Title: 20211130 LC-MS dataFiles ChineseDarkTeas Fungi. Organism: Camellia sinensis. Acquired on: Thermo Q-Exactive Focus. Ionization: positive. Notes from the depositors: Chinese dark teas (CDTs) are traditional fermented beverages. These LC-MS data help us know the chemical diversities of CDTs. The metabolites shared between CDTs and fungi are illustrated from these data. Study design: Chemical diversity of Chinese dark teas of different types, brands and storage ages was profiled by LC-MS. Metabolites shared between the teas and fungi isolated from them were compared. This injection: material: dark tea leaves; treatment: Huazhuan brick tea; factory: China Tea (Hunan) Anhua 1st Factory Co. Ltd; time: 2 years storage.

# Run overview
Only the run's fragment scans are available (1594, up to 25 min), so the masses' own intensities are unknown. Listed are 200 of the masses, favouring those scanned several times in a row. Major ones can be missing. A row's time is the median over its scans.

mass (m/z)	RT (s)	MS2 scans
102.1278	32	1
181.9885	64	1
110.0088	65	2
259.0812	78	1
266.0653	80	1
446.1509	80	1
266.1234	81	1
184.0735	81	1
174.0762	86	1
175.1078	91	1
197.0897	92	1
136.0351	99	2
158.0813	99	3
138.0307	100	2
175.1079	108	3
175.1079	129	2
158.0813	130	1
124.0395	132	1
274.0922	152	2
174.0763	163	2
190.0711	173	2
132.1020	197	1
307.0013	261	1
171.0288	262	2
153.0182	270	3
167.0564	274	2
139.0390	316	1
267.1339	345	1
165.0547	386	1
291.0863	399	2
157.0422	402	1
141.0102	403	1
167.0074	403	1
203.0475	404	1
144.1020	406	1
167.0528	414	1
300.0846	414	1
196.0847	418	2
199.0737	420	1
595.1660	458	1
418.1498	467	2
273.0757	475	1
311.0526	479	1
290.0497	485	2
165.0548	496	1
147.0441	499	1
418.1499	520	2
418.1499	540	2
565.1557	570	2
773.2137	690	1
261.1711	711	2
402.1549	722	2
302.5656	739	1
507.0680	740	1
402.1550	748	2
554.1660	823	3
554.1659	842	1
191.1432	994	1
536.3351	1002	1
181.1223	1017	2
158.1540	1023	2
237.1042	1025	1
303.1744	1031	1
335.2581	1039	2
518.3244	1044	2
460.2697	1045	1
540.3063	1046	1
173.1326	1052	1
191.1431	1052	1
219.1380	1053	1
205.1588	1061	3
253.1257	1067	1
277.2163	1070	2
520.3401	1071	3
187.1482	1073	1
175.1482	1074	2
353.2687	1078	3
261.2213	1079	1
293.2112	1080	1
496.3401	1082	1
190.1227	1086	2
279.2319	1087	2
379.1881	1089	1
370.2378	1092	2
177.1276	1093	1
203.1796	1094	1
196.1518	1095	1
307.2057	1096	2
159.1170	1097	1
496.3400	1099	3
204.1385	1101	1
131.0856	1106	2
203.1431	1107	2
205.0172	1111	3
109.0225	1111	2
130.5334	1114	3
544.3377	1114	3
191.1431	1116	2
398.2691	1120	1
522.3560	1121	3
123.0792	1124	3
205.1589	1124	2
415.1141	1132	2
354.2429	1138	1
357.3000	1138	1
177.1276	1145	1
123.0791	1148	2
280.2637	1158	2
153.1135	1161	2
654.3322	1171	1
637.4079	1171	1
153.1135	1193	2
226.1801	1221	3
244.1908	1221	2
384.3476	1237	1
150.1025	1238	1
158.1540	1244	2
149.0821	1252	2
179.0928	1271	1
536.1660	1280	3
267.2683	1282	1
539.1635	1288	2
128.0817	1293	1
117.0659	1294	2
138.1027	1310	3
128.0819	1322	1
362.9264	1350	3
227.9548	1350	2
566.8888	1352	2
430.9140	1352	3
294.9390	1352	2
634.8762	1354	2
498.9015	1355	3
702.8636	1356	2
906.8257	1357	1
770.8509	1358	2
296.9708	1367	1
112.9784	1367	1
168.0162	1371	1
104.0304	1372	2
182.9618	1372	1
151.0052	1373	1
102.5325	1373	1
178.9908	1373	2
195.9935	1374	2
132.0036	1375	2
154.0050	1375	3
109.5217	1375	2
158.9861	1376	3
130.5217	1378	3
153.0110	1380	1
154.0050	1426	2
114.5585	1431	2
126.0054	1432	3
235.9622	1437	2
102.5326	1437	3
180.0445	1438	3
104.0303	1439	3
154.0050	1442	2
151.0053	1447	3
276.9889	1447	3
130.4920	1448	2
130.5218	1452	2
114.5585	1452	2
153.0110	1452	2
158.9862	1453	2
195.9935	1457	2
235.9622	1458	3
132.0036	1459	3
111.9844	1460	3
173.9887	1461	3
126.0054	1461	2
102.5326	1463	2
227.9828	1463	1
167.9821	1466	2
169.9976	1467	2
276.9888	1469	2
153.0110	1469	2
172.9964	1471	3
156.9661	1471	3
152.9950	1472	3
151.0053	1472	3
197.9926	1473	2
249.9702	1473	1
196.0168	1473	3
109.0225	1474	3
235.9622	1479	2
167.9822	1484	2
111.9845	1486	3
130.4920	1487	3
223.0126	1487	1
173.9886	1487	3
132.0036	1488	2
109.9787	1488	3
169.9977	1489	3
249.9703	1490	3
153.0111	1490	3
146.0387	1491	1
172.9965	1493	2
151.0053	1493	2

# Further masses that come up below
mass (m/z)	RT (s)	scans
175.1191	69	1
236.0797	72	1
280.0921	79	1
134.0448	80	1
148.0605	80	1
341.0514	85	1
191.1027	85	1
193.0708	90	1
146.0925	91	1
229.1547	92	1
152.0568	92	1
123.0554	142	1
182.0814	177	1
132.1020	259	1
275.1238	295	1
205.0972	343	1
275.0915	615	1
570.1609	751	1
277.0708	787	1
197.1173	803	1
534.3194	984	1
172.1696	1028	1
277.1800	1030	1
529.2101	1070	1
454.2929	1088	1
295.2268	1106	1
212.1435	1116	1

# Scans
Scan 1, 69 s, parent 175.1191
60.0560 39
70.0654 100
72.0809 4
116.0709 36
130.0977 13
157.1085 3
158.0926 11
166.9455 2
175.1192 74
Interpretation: Level 2: Arginine | C6H14N4O2 | [M+H]+ | N=C(N)NCCCC(N)C(=O)O.
Assigned peaks: 175.1192 C6H15N4O2+ precursor; 158.0926 C6H12N3O2+; 130.0977 C5H12N3O+; 116.0709 C5H10NO2+ (*CCCC(N)C(=O)O); 72.0809 C4H10N+; 70.0654 C4H8N+

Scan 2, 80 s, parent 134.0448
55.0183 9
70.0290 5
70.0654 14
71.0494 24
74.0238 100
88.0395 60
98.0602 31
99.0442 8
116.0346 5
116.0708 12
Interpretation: C4H7NO4, seen as [M+H]+; assigned to Aspartic acid, NC(CC(=O)O)C(=O)O. Likely class: Carboxylic acids and derivatives.
Assigned peaks: 116.0346 C4H6NO3+; 88.0395 C3H6NO2+; 74.0238 C2H4NO2+; 70.0290 C3H4NO+; 55.0183 C3H3O+
Candidates for C4H7NO4 [M+H]+, with the chance of each: Aspartic acid, NC(CC(=O)O)C(=O)O: 94%; not listed: 6%

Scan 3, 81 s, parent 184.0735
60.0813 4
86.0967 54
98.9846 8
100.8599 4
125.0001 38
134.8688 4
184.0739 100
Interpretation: C5H15NO4P, seen as [M]+; assigned to Phosphocholine, C[N+](C)(C)CCOP(=O)([O-])O.
Assigned peaks: 184.0739 C5H15NO4P+ precursor; 125.0001 C2H6O4P+; 98.9846 H4O4P+; 86.0967 C5H12N+; 60.0813 C3H10N+ protonated trimethylamine
Candidates for C5H14NO4P [M]+, with the chance of each: Phosphocholine, C[N+](C)(C)CCOP(=O)([O-])O: 96%; not listed: 4%

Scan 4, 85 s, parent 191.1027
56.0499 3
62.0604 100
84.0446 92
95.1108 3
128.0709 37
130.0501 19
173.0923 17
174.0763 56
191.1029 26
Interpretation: Tentatively n5-(2-hydroxyethyl)-l-glutamine, NC(CCC(=O)NCCO)C(=O)O (C7H14N2O4, [M+H]+). Likely class: Carboxylic acids and derivatives.
Assigned peaks: 191.1029 C7H15N2O4+ precursor; 174.0763 C7H12NO4+; 173.0923 C7H13N2O3+; 130.0501 C5H8NO3+; 128.0709 C6H10NO2+; 84.0446 C4H6NO+; 62.0604 C2H8NO+
Candidates for C7H14N2O4 [M+H]+, with the chance of each: n5-(2-hydroxyethyl)-l-glutamine, NC(CCC(=O)NCCO)C(=O)O: 65%; 2-amino-5-(2-aminoethoxy)-5-oxopentanoic acid, NCCOC(=O)CCC(N)C(=O)O: 12%; not listed: 23%

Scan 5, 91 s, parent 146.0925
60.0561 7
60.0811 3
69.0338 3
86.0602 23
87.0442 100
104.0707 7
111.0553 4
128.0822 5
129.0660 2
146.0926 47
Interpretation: [M+H]+, C5H11N3O2, NC(N)=NCCCC(=O)O, 4-guanidinobutanoic acid [level 2] No standard was run, so an isomer is possible. Compound class: Carboxylic acids and derivatives.
Assigned peaks: 146.0926 C5H12N3O2+ precursor; 129.0660 C5H9N2O2+; 128.0822 C5H10N3O+; 111.0553 C5H7N2O+; 104.0707 C4H10NO2+; 87.0442 C4H7O2+ (*CCCC(=O)O); 86.0602 C4H8NO+; 69.0338 C4H5O+; 60.0811 C3H10N+

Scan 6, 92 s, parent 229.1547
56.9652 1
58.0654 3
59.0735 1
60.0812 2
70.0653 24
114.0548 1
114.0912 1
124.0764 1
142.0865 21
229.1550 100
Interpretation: Tentatively Tmap, CC(C(=O)N1CCCC1C(=O)[O-])[N+](C)(C)C or a related isomer (C11H21N2O3, [M]+). Likely class: Carboxylic acids and derivatives.
Assigned peaks: 229.1550 C11H21N2O3+ precursor; 142.0865 C7H12NO2+; 114.0912 C6H12NO+; 114.0548 C5H8NO2+; 70.0653 C4H8N+; 60.0812 C3H10N+; 58.0654 C3H8N+
Candidates for C11H20N2O3 [M]+, with the chance of each: Tmap, CC(C(=O)N1CCCC1C(=O)[O-])[N+](C)(C)C: 44%; not listed: 56%

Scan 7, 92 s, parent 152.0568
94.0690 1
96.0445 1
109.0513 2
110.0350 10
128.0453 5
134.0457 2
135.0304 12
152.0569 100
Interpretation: guanine, C5H5N5O, [M+H]+, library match (level 2). SMILES Nc1nc(=O)c2[nH]cnc2[nH]1. Class: Organoheterocyclic compounds > Imidazopyrimidines.
Assigned peaks: 152.0569 C5H6N5O+ precursor; 135.0304 C5H3N4O+; 134.0457 C5H4N5+; 110.0350 C4H4N3O+; 109.0513 C4H5N4+

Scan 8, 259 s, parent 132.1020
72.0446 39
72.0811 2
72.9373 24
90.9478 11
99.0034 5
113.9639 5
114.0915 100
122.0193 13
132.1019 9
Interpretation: Tentatively 4-hydroxy-N,N-dimethylbutanamide, CN(C)C(=O)CCCO or a related isomer (C6H13NO2, [M+H]+).
Assigned peaks: 132.1019 C6H14NO2+ precursor; 114.0915 C6H12NO+; 72.0446 C3H6NO+

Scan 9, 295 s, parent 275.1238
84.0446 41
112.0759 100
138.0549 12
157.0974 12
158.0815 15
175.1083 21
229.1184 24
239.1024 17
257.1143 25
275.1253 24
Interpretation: [M+H]+ of C11H18N2O6, probably CCNC(=O)CCC(NC(=O)CCC(=O)O)C(=O)O. Likely class: Carboxylic acids and derivatives.
Assigned peaks: 275.1253 C11H19N2O6+ precursor; 257.1143 C11H17N2O5+; 239.1024 C11H15N2O4+; 229.1184 C10H17N2O4+; 175.1083 C7H15N2O3+ (*NC(CCC(=O)NCC)C(=O)O); 158.0815 C7H12NO3+ (*C(CCC(=O)NCC)C(=O)O); 157.0974 C7H13N2O2+; 138.0549 C7H8NO2+; 112.0759 C6H10NO+; 84.0446 C4H6NO+
Candidates for C11H18N2O6 [M+H]+, with the chance of each: CCNC(=O)CCC(NC(=O)CCC(=O)O)C(=O)O: 77%; not listed: 23%

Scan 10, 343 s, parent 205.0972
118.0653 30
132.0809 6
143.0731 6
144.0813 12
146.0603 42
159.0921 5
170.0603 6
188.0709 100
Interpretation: [M+H]+, C11H12N2O2, NC(Cc1c[nH]c2ccccc12)C(=O)O, Tryptophan [level 2] Could also be O=C(O)CNCc1c[nH]c2ccccc12.
Assigned peaks: 188.0709 C11H10NO2+; 170.0603 C11H8NO+; 159.0921 C10H11N2+; 146.0603 C9H8NO+; 144.0813 C10H10N+; 132.0809 C9H10N+; 118.0653 C8H8N+

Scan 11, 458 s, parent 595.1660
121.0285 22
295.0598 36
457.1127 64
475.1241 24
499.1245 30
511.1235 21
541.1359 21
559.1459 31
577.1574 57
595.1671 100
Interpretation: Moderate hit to Vicenin 2, O=c1cc(-c2ccc(O)cc2)oc2c(C3OC(CO)C(O)C(O)C3O)c(O)c(C3OC(CO)C(O)C(O)C3O)c(O)c12; C27H30O15 as [M+H]+. The formula is firmer than the structure. The isomer 5,7-dihydroxy-3-(4-hydroxyphenyl)-6,8-bis[3,4,5-trihydroxy-6-(hydroxymethyl)oxan-2-yl]chromen-4-one (O=c1c(-c2ccc(O)cc2)coc2c(C3OC(CO)C(O)C(O)C3O)c(O)c(C3OC(CO)C(O)C(O)C3O)c(O)c12) fits about as well.
Assigned peaks: 595.1671 C27H31O15+ precursor; 577.1574 C27H29O14+; 559.1459 C27H27O13+; 541.1359 C27H25O12+; 511.1235 C26H23O11+; 499.1245 C25H23O11+; 475.1241 C23H23O11+; 457.1127 C23H21O10+; 295.0598 C17H11O5+; 121.0285 C7H5O2+

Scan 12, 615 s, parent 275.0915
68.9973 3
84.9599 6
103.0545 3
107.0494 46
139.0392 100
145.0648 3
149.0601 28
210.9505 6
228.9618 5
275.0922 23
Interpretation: Tentative: Afzelechin (C15H14O5, [M+H]+), Oc1ccc(C2Oc3cc(O)cc(O)c3CC2O)cc1, or a close isomer.
Assigned peaks: 275.0922 C15H15O5+ precursor; 149.0601 C9H9O2+; 145.0648 C10H9O+; 139.0392 C7H7O3+; 107.0494 C7H7O+; 103.0545 C8H7+

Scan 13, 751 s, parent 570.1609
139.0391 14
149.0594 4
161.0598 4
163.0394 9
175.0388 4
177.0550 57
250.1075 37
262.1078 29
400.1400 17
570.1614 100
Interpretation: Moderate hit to Purines V-VIII gallate, CCN1C(=O)CCC1c1c(O)cc(O)c2c1OC(c1cc(O)c(O)c(O)c1)C(OC(=O)c1cc(O)c(O)c(O)c1)C2; C28H27NO12 as [M+H]+. The formula is firmer than the structure.
Assigned peaks: 570.1614 C28H28NO12+ precursor; 400.1400 C21H22NO7+; 262.1078 C14H16NO4+; 250.1075 C13H16NO4+; 177.0550 C10H9O3+; 175.0388 C10H7O3+; 163.0394 C9H7O3+; 161.0598 C10H9O2+; 149.0594 C9H9O2+; 139.0391 C7H7O3+

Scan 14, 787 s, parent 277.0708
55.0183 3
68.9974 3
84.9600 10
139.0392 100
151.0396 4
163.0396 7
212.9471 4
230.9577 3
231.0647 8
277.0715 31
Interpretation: Putatively teadenol A (C14H12O6, [M+H]+): c1(O)cc(O)c2c(c1)OC1C(=C)C=C(C(=O)O)OC1C2.
Assigned peaks: 277.0715 C14H13O6+ precursor; 231.0647 C13H11O4+; 163.0396 C9H7O3+; 151.0396 C8H7O3+; 139.0392 C7H7O3+; 68.9974 C3HO2+; 55.0183 C3H3O+

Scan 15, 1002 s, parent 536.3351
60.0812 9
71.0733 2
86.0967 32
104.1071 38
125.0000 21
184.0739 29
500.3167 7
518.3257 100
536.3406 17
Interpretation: Tentatively the lipid LPC 18:2;O (C26H50NO8P, [M+H]+).
Assigned peaks: 536.3406 C26H51NO8P+ precursor; 518.3257 C26H49NO7P+; 184.0739 C5H15NO4P+; 125.0000 C2H6O4P+; 104.1071 C5H14NO+; 86.0967 C5H12N+; 60.0812 C3H10N+

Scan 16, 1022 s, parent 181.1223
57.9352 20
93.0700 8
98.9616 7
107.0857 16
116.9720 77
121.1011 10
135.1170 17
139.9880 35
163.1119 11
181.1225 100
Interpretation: [M+H]+ of C11H16O2, probably Dihydroactinidiolide, CC1(C)CCCC2(C)OC(=O)C=C12.

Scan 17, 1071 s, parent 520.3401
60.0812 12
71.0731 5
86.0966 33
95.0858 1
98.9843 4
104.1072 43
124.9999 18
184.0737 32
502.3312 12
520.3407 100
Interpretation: Fragments are those of a lysophosphatidylcholine. Mass fits LPC 18:2, C26H50NO7P, as [M+H]+. Double-bond position and branching are not determined.
Assigned peaks: 520.3407 C26H51NO7P+ precursor; 502.3312 C26H49NO6P+; 184.0737 C5H15NO4P+; 124.9999 C2H6O4P+; 104.1072 C5H14NO+; 98.9843 H4O4P+; 86.0966 C5H12N+; 60.0812 C3H10N+

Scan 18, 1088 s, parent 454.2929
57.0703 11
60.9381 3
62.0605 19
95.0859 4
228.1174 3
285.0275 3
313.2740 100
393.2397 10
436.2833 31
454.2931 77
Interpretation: LPE 16:0, C21H44NO7P, [M+H]+; lysophosphatidylethanolamine by its class-specific fragments.
Assigned peaks: 454.2931 C21H45NO7P+ precursor; 436.2833 C21H43NO6P+; 393.2397 C19H38O6P+; 313.2740 C19H37O3+; 95.0859 C7H11+; 62.0605 C2H8NO+; 57.0703 C4H9+

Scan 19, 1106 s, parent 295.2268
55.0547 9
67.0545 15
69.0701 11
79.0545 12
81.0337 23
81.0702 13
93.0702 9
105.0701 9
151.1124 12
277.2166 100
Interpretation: Tentatively the lipid FA 18:3;O (C18H30O3, [M+H]+).
Assigned peaks: 277.2166 C18H29O2+; 151.1124 C10H15O+; 105.0701 C8H9+; 93.0702 C7H9+; 81.0702 C6H9+; 81.0337 C5H5O+; 79.0545 C6H7+; 69.0701 C5H9+; 67.0545 C5H7+; 55.0547 C4H7+

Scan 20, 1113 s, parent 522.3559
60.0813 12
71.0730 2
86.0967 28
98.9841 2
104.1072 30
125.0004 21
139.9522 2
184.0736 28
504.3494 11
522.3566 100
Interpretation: Lipid: LPC 18:1 (C26H52NO7P, [M+H]+). The chain is known only by its carbons and double bonds.
Assigned peaks: 522.3566 C26H53NO7P+ precursor; 184.0736 C5H15NO4P+; 125.0004 C2H6O4P+; 104.1072 C5H14NO+; 98.9841 H4O4P+; 86.0967 C5H12N+; 60.0813 C3H10N+

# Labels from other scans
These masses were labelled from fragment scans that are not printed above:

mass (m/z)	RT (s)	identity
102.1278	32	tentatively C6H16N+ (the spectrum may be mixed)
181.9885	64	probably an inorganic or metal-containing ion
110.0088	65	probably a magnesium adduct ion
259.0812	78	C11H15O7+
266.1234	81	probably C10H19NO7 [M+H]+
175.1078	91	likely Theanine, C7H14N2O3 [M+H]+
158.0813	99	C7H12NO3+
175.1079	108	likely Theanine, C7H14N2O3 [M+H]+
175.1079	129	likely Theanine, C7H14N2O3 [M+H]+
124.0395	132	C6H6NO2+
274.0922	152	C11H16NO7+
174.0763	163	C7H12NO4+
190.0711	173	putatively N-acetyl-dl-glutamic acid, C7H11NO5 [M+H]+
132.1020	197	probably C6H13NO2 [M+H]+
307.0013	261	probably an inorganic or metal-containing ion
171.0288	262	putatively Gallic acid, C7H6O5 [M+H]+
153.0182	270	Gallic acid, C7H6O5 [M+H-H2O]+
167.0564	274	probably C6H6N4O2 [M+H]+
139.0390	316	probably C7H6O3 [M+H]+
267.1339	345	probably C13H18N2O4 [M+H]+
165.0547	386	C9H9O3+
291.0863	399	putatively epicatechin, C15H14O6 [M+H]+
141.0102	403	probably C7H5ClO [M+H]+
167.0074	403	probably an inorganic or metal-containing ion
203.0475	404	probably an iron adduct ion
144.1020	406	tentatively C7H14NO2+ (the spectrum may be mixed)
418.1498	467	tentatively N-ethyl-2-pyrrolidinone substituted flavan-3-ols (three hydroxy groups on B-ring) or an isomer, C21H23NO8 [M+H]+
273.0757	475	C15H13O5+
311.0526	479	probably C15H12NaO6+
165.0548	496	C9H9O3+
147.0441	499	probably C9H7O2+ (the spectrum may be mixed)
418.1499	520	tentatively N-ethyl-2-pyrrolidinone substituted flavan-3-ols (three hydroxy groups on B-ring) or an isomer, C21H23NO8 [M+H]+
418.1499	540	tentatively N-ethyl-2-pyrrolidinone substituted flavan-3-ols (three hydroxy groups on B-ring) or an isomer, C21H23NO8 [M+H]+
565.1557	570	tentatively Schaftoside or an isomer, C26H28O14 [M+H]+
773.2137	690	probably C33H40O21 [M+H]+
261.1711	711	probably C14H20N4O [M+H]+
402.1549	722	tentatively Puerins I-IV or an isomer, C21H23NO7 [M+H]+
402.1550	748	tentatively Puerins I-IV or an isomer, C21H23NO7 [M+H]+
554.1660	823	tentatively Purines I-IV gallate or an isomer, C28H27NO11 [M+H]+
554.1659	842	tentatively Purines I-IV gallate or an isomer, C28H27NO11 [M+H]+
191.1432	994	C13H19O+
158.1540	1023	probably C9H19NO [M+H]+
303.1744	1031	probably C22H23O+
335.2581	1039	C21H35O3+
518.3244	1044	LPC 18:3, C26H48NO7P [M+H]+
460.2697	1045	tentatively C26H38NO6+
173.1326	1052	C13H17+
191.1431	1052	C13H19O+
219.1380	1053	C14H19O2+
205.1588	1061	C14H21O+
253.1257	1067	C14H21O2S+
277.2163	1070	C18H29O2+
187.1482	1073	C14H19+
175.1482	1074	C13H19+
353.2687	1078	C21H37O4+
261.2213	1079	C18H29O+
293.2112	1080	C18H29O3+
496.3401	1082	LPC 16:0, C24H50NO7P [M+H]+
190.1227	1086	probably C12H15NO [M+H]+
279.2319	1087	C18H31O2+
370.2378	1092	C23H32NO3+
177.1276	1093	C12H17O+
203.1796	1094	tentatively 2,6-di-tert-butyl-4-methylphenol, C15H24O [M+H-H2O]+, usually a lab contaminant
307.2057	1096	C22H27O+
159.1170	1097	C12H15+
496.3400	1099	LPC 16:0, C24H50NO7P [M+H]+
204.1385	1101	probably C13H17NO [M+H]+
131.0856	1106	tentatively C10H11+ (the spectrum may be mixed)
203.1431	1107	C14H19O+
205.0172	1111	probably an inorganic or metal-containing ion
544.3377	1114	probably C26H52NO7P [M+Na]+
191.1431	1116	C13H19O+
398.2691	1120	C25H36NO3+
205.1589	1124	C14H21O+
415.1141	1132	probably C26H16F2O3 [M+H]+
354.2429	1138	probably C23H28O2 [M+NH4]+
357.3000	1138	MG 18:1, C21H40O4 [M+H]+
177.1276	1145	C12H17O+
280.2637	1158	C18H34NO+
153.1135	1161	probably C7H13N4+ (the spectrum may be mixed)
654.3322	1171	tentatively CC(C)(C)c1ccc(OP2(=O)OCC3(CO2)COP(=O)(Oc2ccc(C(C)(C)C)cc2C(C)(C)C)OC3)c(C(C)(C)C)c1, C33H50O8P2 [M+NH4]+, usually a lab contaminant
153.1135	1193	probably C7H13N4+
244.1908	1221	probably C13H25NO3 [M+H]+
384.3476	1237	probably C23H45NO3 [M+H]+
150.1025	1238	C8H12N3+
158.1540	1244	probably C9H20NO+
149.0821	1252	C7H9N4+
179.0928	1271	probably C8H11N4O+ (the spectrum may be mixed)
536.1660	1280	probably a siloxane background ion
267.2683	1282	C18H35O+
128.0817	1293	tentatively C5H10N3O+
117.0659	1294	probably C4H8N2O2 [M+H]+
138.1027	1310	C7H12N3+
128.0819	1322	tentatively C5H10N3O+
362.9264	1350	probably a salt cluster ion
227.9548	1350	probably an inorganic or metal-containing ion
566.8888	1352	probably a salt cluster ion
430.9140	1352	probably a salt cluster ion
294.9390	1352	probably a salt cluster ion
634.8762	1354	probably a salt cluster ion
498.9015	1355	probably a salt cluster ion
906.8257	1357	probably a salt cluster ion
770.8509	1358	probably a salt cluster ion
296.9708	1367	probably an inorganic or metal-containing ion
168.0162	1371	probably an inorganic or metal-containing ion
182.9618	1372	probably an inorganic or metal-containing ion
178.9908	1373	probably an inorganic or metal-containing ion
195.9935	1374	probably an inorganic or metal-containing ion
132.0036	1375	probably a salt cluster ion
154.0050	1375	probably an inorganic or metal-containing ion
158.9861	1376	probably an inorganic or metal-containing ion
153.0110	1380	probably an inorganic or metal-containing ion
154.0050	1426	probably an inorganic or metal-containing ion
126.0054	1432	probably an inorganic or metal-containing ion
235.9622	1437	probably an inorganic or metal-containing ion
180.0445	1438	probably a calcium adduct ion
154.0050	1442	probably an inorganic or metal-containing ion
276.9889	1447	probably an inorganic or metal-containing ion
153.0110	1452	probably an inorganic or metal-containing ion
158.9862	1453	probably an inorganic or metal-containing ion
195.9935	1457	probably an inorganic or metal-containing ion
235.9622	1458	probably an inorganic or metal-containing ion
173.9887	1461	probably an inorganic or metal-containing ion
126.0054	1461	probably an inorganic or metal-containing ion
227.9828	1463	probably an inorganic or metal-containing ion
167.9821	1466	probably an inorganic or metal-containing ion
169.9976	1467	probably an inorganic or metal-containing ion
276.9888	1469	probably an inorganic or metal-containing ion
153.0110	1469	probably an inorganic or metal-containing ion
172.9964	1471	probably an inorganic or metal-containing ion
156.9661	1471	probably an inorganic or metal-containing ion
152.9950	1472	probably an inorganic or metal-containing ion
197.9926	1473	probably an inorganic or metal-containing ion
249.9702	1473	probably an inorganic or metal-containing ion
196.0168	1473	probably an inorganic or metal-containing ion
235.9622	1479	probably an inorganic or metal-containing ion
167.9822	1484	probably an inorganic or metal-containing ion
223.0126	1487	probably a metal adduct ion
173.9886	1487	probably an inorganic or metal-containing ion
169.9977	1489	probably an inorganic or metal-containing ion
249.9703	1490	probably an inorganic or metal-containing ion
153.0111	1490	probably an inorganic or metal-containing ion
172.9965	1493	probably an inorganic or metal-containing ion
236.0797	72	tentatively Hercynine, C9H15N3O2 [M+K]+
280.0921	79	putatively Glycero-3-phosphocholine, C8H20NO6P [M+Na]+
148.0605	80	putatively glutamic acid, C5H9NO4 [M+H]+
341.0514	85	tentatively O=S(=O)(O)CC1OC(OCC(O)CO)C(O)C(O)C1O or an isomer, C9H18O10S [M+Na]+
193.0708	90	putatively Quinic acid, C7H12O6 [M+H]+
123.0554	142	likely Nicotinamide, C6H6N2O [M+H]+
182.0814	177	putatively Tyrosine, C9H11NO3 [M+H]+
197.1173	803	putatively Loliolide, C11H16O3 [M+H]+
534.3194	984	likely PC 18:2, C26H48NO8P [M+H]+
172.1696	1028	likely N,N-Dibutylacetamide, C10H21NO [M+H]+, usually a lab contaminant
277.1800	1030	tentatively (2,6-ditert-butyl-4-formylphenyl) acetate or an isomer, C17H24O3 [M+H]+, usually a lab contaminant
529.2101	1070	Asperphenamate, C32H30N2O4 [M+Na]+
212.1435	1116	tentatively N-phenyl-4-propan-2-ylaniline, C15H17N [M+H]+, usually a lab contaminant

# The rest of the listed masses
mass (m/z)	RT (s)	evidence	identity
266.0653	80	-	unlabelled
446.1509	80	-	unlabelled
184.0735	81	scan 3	Phosphocholine, C5H15NO4P [M]+
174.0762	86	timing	probably [M+H-NH3]+ of the molecule that gives 191.1027 (tentatively n5-(2-hydroxyethyl)-l-glutamine)
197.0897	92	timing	probably [M+Na]+ of the molecule that gives 175.1078 (likely Theanine)
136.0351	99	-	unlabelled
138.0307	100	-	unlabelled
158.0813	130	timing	probably [M+H-NH3]+ of the molecule that gives 175.1079 (likely Theanine)
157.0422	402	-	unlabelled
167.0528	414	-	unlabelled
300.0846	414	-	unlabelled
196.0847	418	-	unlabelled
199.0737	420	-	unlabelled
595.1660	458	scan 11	tentatively Vicenin 2 or an isomer, C27H30O15 [M+H]+
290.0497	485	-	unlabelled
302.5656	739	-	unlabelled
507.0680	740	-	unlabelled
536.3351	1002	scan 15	tentatively LPC 18:2;O, C26H50NO8P [M+H]+
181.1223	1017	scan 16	likely Dihydroactinidiolide, C11H16O2 [M+H]+
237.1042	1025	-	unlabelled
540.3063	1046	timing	probably [M+Na]+ of the molecule that gives 518.3244 (LPC 18:3)
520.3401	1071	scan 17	LPC 18:2, C26H50NO7P [M+H]+
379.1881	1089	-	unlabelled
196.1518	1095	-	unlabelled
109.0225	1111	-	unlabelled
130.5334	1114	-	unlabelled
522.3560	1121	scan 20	LPC 18:1, C26H52NO7P [M+H]+
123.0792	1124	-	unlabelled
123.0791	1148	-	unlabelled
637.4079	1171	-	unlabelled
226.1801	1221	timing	probably [M+H-H2O]+ of the molecule that gives 244.1908 (C13H25NO3)
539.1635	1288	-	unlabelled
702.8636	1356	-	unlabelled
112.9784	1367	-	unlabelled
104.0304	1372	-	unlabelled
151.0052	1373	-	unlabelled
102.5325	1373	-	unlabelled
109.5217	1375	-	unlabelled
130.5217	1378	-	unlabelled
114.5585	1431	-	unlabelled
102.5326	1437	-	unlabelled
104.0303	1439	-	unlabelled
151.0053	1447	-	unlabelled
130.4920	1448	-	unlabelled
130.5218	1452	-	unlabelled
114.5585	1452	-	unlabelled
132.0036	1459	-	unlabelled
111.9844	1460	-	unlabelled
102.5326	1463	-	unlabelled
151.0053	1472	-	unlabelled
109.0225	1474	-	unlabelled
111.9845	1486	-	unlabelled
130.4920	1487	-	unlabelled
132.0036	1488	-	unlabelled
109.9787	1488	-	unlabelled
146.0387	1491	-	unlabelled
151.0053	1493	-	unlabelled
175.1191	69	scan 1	putatively Arginine, C6H14N4O2 [M+H]+
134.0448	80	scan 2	Aspartic acid, C4H7NO4 [M+H]+
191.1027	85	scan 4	tentatively n5-(2-hydroxyethyl)-l-glutamine, C7H14N2O4 [M+H]+
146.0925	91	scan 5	putatively 4-guanidinobutanoic acid, C5H11N3O2 [M+H]+
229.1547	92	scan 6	tentatively Tmap or an isomer, C11H21N2O3 [M]+
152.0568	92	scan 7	putatively guanine, C5H5N5O [M+H]+
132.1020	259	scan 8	tentatively 4-hydroxy-N,N-dimethylbutanamide or an isomer, C6H13NO2 [M+H]+
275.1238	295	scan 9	likely CCNC(=O)CCC(NC(=O)CCC(=O)O)C(=O)O, C11H18N2O6 [M+H]+
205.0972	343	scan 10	putatively Tryptophan or an isomer, C11H12N2O2 [M+H]+
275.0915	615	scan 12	tentatively Afzelechin or an isomer, C15H14O5 [M+H]+
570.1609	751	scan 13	tentatively Purines V-VIII gallate or an isomer, C28H27NO12 [M+H]+
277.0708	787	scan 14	putatively teadenol A, C14H12O6 [M+H]+
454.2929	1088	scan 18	LPE 16:0, C21H44NO7P [M+H]+
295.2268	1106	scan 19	tentatively FA 18:3;O, C18H30O3 [M+H]+

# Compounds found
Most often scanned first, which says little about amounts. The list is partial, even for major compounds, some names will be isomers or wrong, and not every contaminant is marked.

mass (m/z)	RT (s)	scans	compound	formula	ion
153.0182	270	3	Gallic acid	C7H6O5	[M+H-H2O]+
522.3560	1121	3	LPC 18:1	C26H52NO7P	[M+H]+
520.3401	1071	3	LPC 18:2	C26H50NO7P	[M+H]+
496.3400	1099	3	LPC 16:0	C24H50NO7P	[M+H]+
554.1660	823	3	tentatively Purines I-IV gallate or an isomer	C28H27NO11	[M+H]+
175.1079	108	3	likely Theanine	C7H14N2O3	[M+H]+
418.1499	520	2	tentatively N-ethyl-2-pyrrolidinone substituted flavan-3-ols (three hydroxy groups on B-ring) or an isomer	C21H23NO8	[M+H]+
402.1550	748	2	tentatively Puerins I-IV or an isomer	C21H23NO7	[M+H]+
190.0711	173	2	putatively N-acetyl-dl-glutamic acid	C7H11NO5	[M+H]+
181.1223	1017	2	likely Dihydroactinidiolide	C11H16O2	[M+H]+
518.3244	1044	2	LPC 18:3	C26H48NO7P	[M+H]+
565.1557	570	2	tentatively Schaftoside or an isomer	C26H28O14	[M+H]+
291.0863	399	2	putatively epicatechin	C15H14O6	[M+H]+
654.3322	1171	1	tentatively CC(C)(C)c1ccc(OP2(=O)OCC3(CO2)COP(=O)(Oc2ccc(C(C)(C)C)cc2C(C)(C)C)OC3)c(C(C)(C)C)c1, usually a lab contaminant	C33H50O8P2	[M+NH4]+
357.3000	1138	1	MG 18:1	C21H40O4	[M+H]+
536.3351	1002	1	tentatively LPC 18:2;O	C26H50NO8P	[M+H]+
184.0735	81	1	Phosphocholine	C5H15NO4P	[M]+
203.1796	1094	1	tentatively 2,6-di-tert-butyl-4-methylphenol, usually a lab contaminant	C15H24O	[M+H-H2O]+
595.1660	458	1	tentatively Vicenin 2 or an isomer	C27H30O15	[M+H]+
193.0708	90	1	putatively Quinic acid	C7H12O6	[M+H]+
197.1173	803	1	putatively Loliolide	C11H16O3	[M+H]+
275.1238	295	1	likely CCNC(=O)CCC(NC(=O)CCC(=O)O)C(=O)O	C11H18N2O6	[M+H]+
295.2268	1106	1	tentatively FA 18:3;O	C18H30O3	[M+H]+
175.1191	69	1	putatively Arginine	C6H14N4O2	[M+H]+
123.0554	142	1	likely Nicotinamide	C6H6N2O	[M+H]+
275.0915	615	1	tentatively Afzelechin or an isomer	C15H14O5	[M+H]+
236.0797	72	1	tentatively Hercynine	C9H15N3O2	[M+K]+
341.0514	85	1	tentatively O=S(=O)(O)CC1OC(OCC(O)CO)C(O)C(O)C1O or an isomer	C9H18O10S	[M+Na]+
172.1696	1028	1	likely N,N-Dibutylacetamide, usually a lab contaminant	C10H21NO	[M+H]+
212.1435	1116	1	tentatively N-phenyl-4-propan-2-ylaniline, usually a lab contaminant	C15H17N	[M+H]+
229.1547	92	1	tentatively Tmap or an isomer	C11H21N2O3	[M]+
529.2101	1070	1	Asperphenamate	C32H30N2O4	[M+Na]+
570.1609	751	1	tentatively Purines V-VIII gallate or an isomer	C28H27NO12	[M+H]+
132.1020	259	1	tentatively 4-hydroxy-N,N-dimethylbutanamide or an isomer	C6H13NO2	[M+H]+
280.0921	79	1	putatively Glycero-3-phosphocholine	C8H20NO6P	[M+Na]+
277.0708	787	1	putatively teadenol A	C14H12O6	[M+H]+
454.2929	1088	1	LPE 16:0	C21H44NO7P	[M+H]+
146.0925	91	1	putatively 4-guanidinobutanoic acid	C5H11N3O2	[M+H]+
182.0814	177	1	putatively Tyrosine	C9H11NO3	[M+H]+
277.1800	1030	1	tentatively (2,6-ditert-butyl-4-formylphenyl) acetate or an isomer, usually a lab contaminant	C17H24O3	[M+H]+
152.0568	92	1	putatively guanine	C5H5N5O	[M+H]+
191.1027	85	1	tentatively n5-(2-hydroxyethyl)-l-glutamine	C7H14N2O4	[M+H]+
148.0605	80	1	putatively glutamic acid	C5H9NO4	[M+H]+
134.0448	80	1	Aspartic acid	C4H7NO4	[M+H]+
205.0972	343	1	putatively Tryptophan or an isomer	C11H12N2O2	[M+H]+
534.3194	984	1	likely PC 18:2	C26H48NO8P	[M+H]+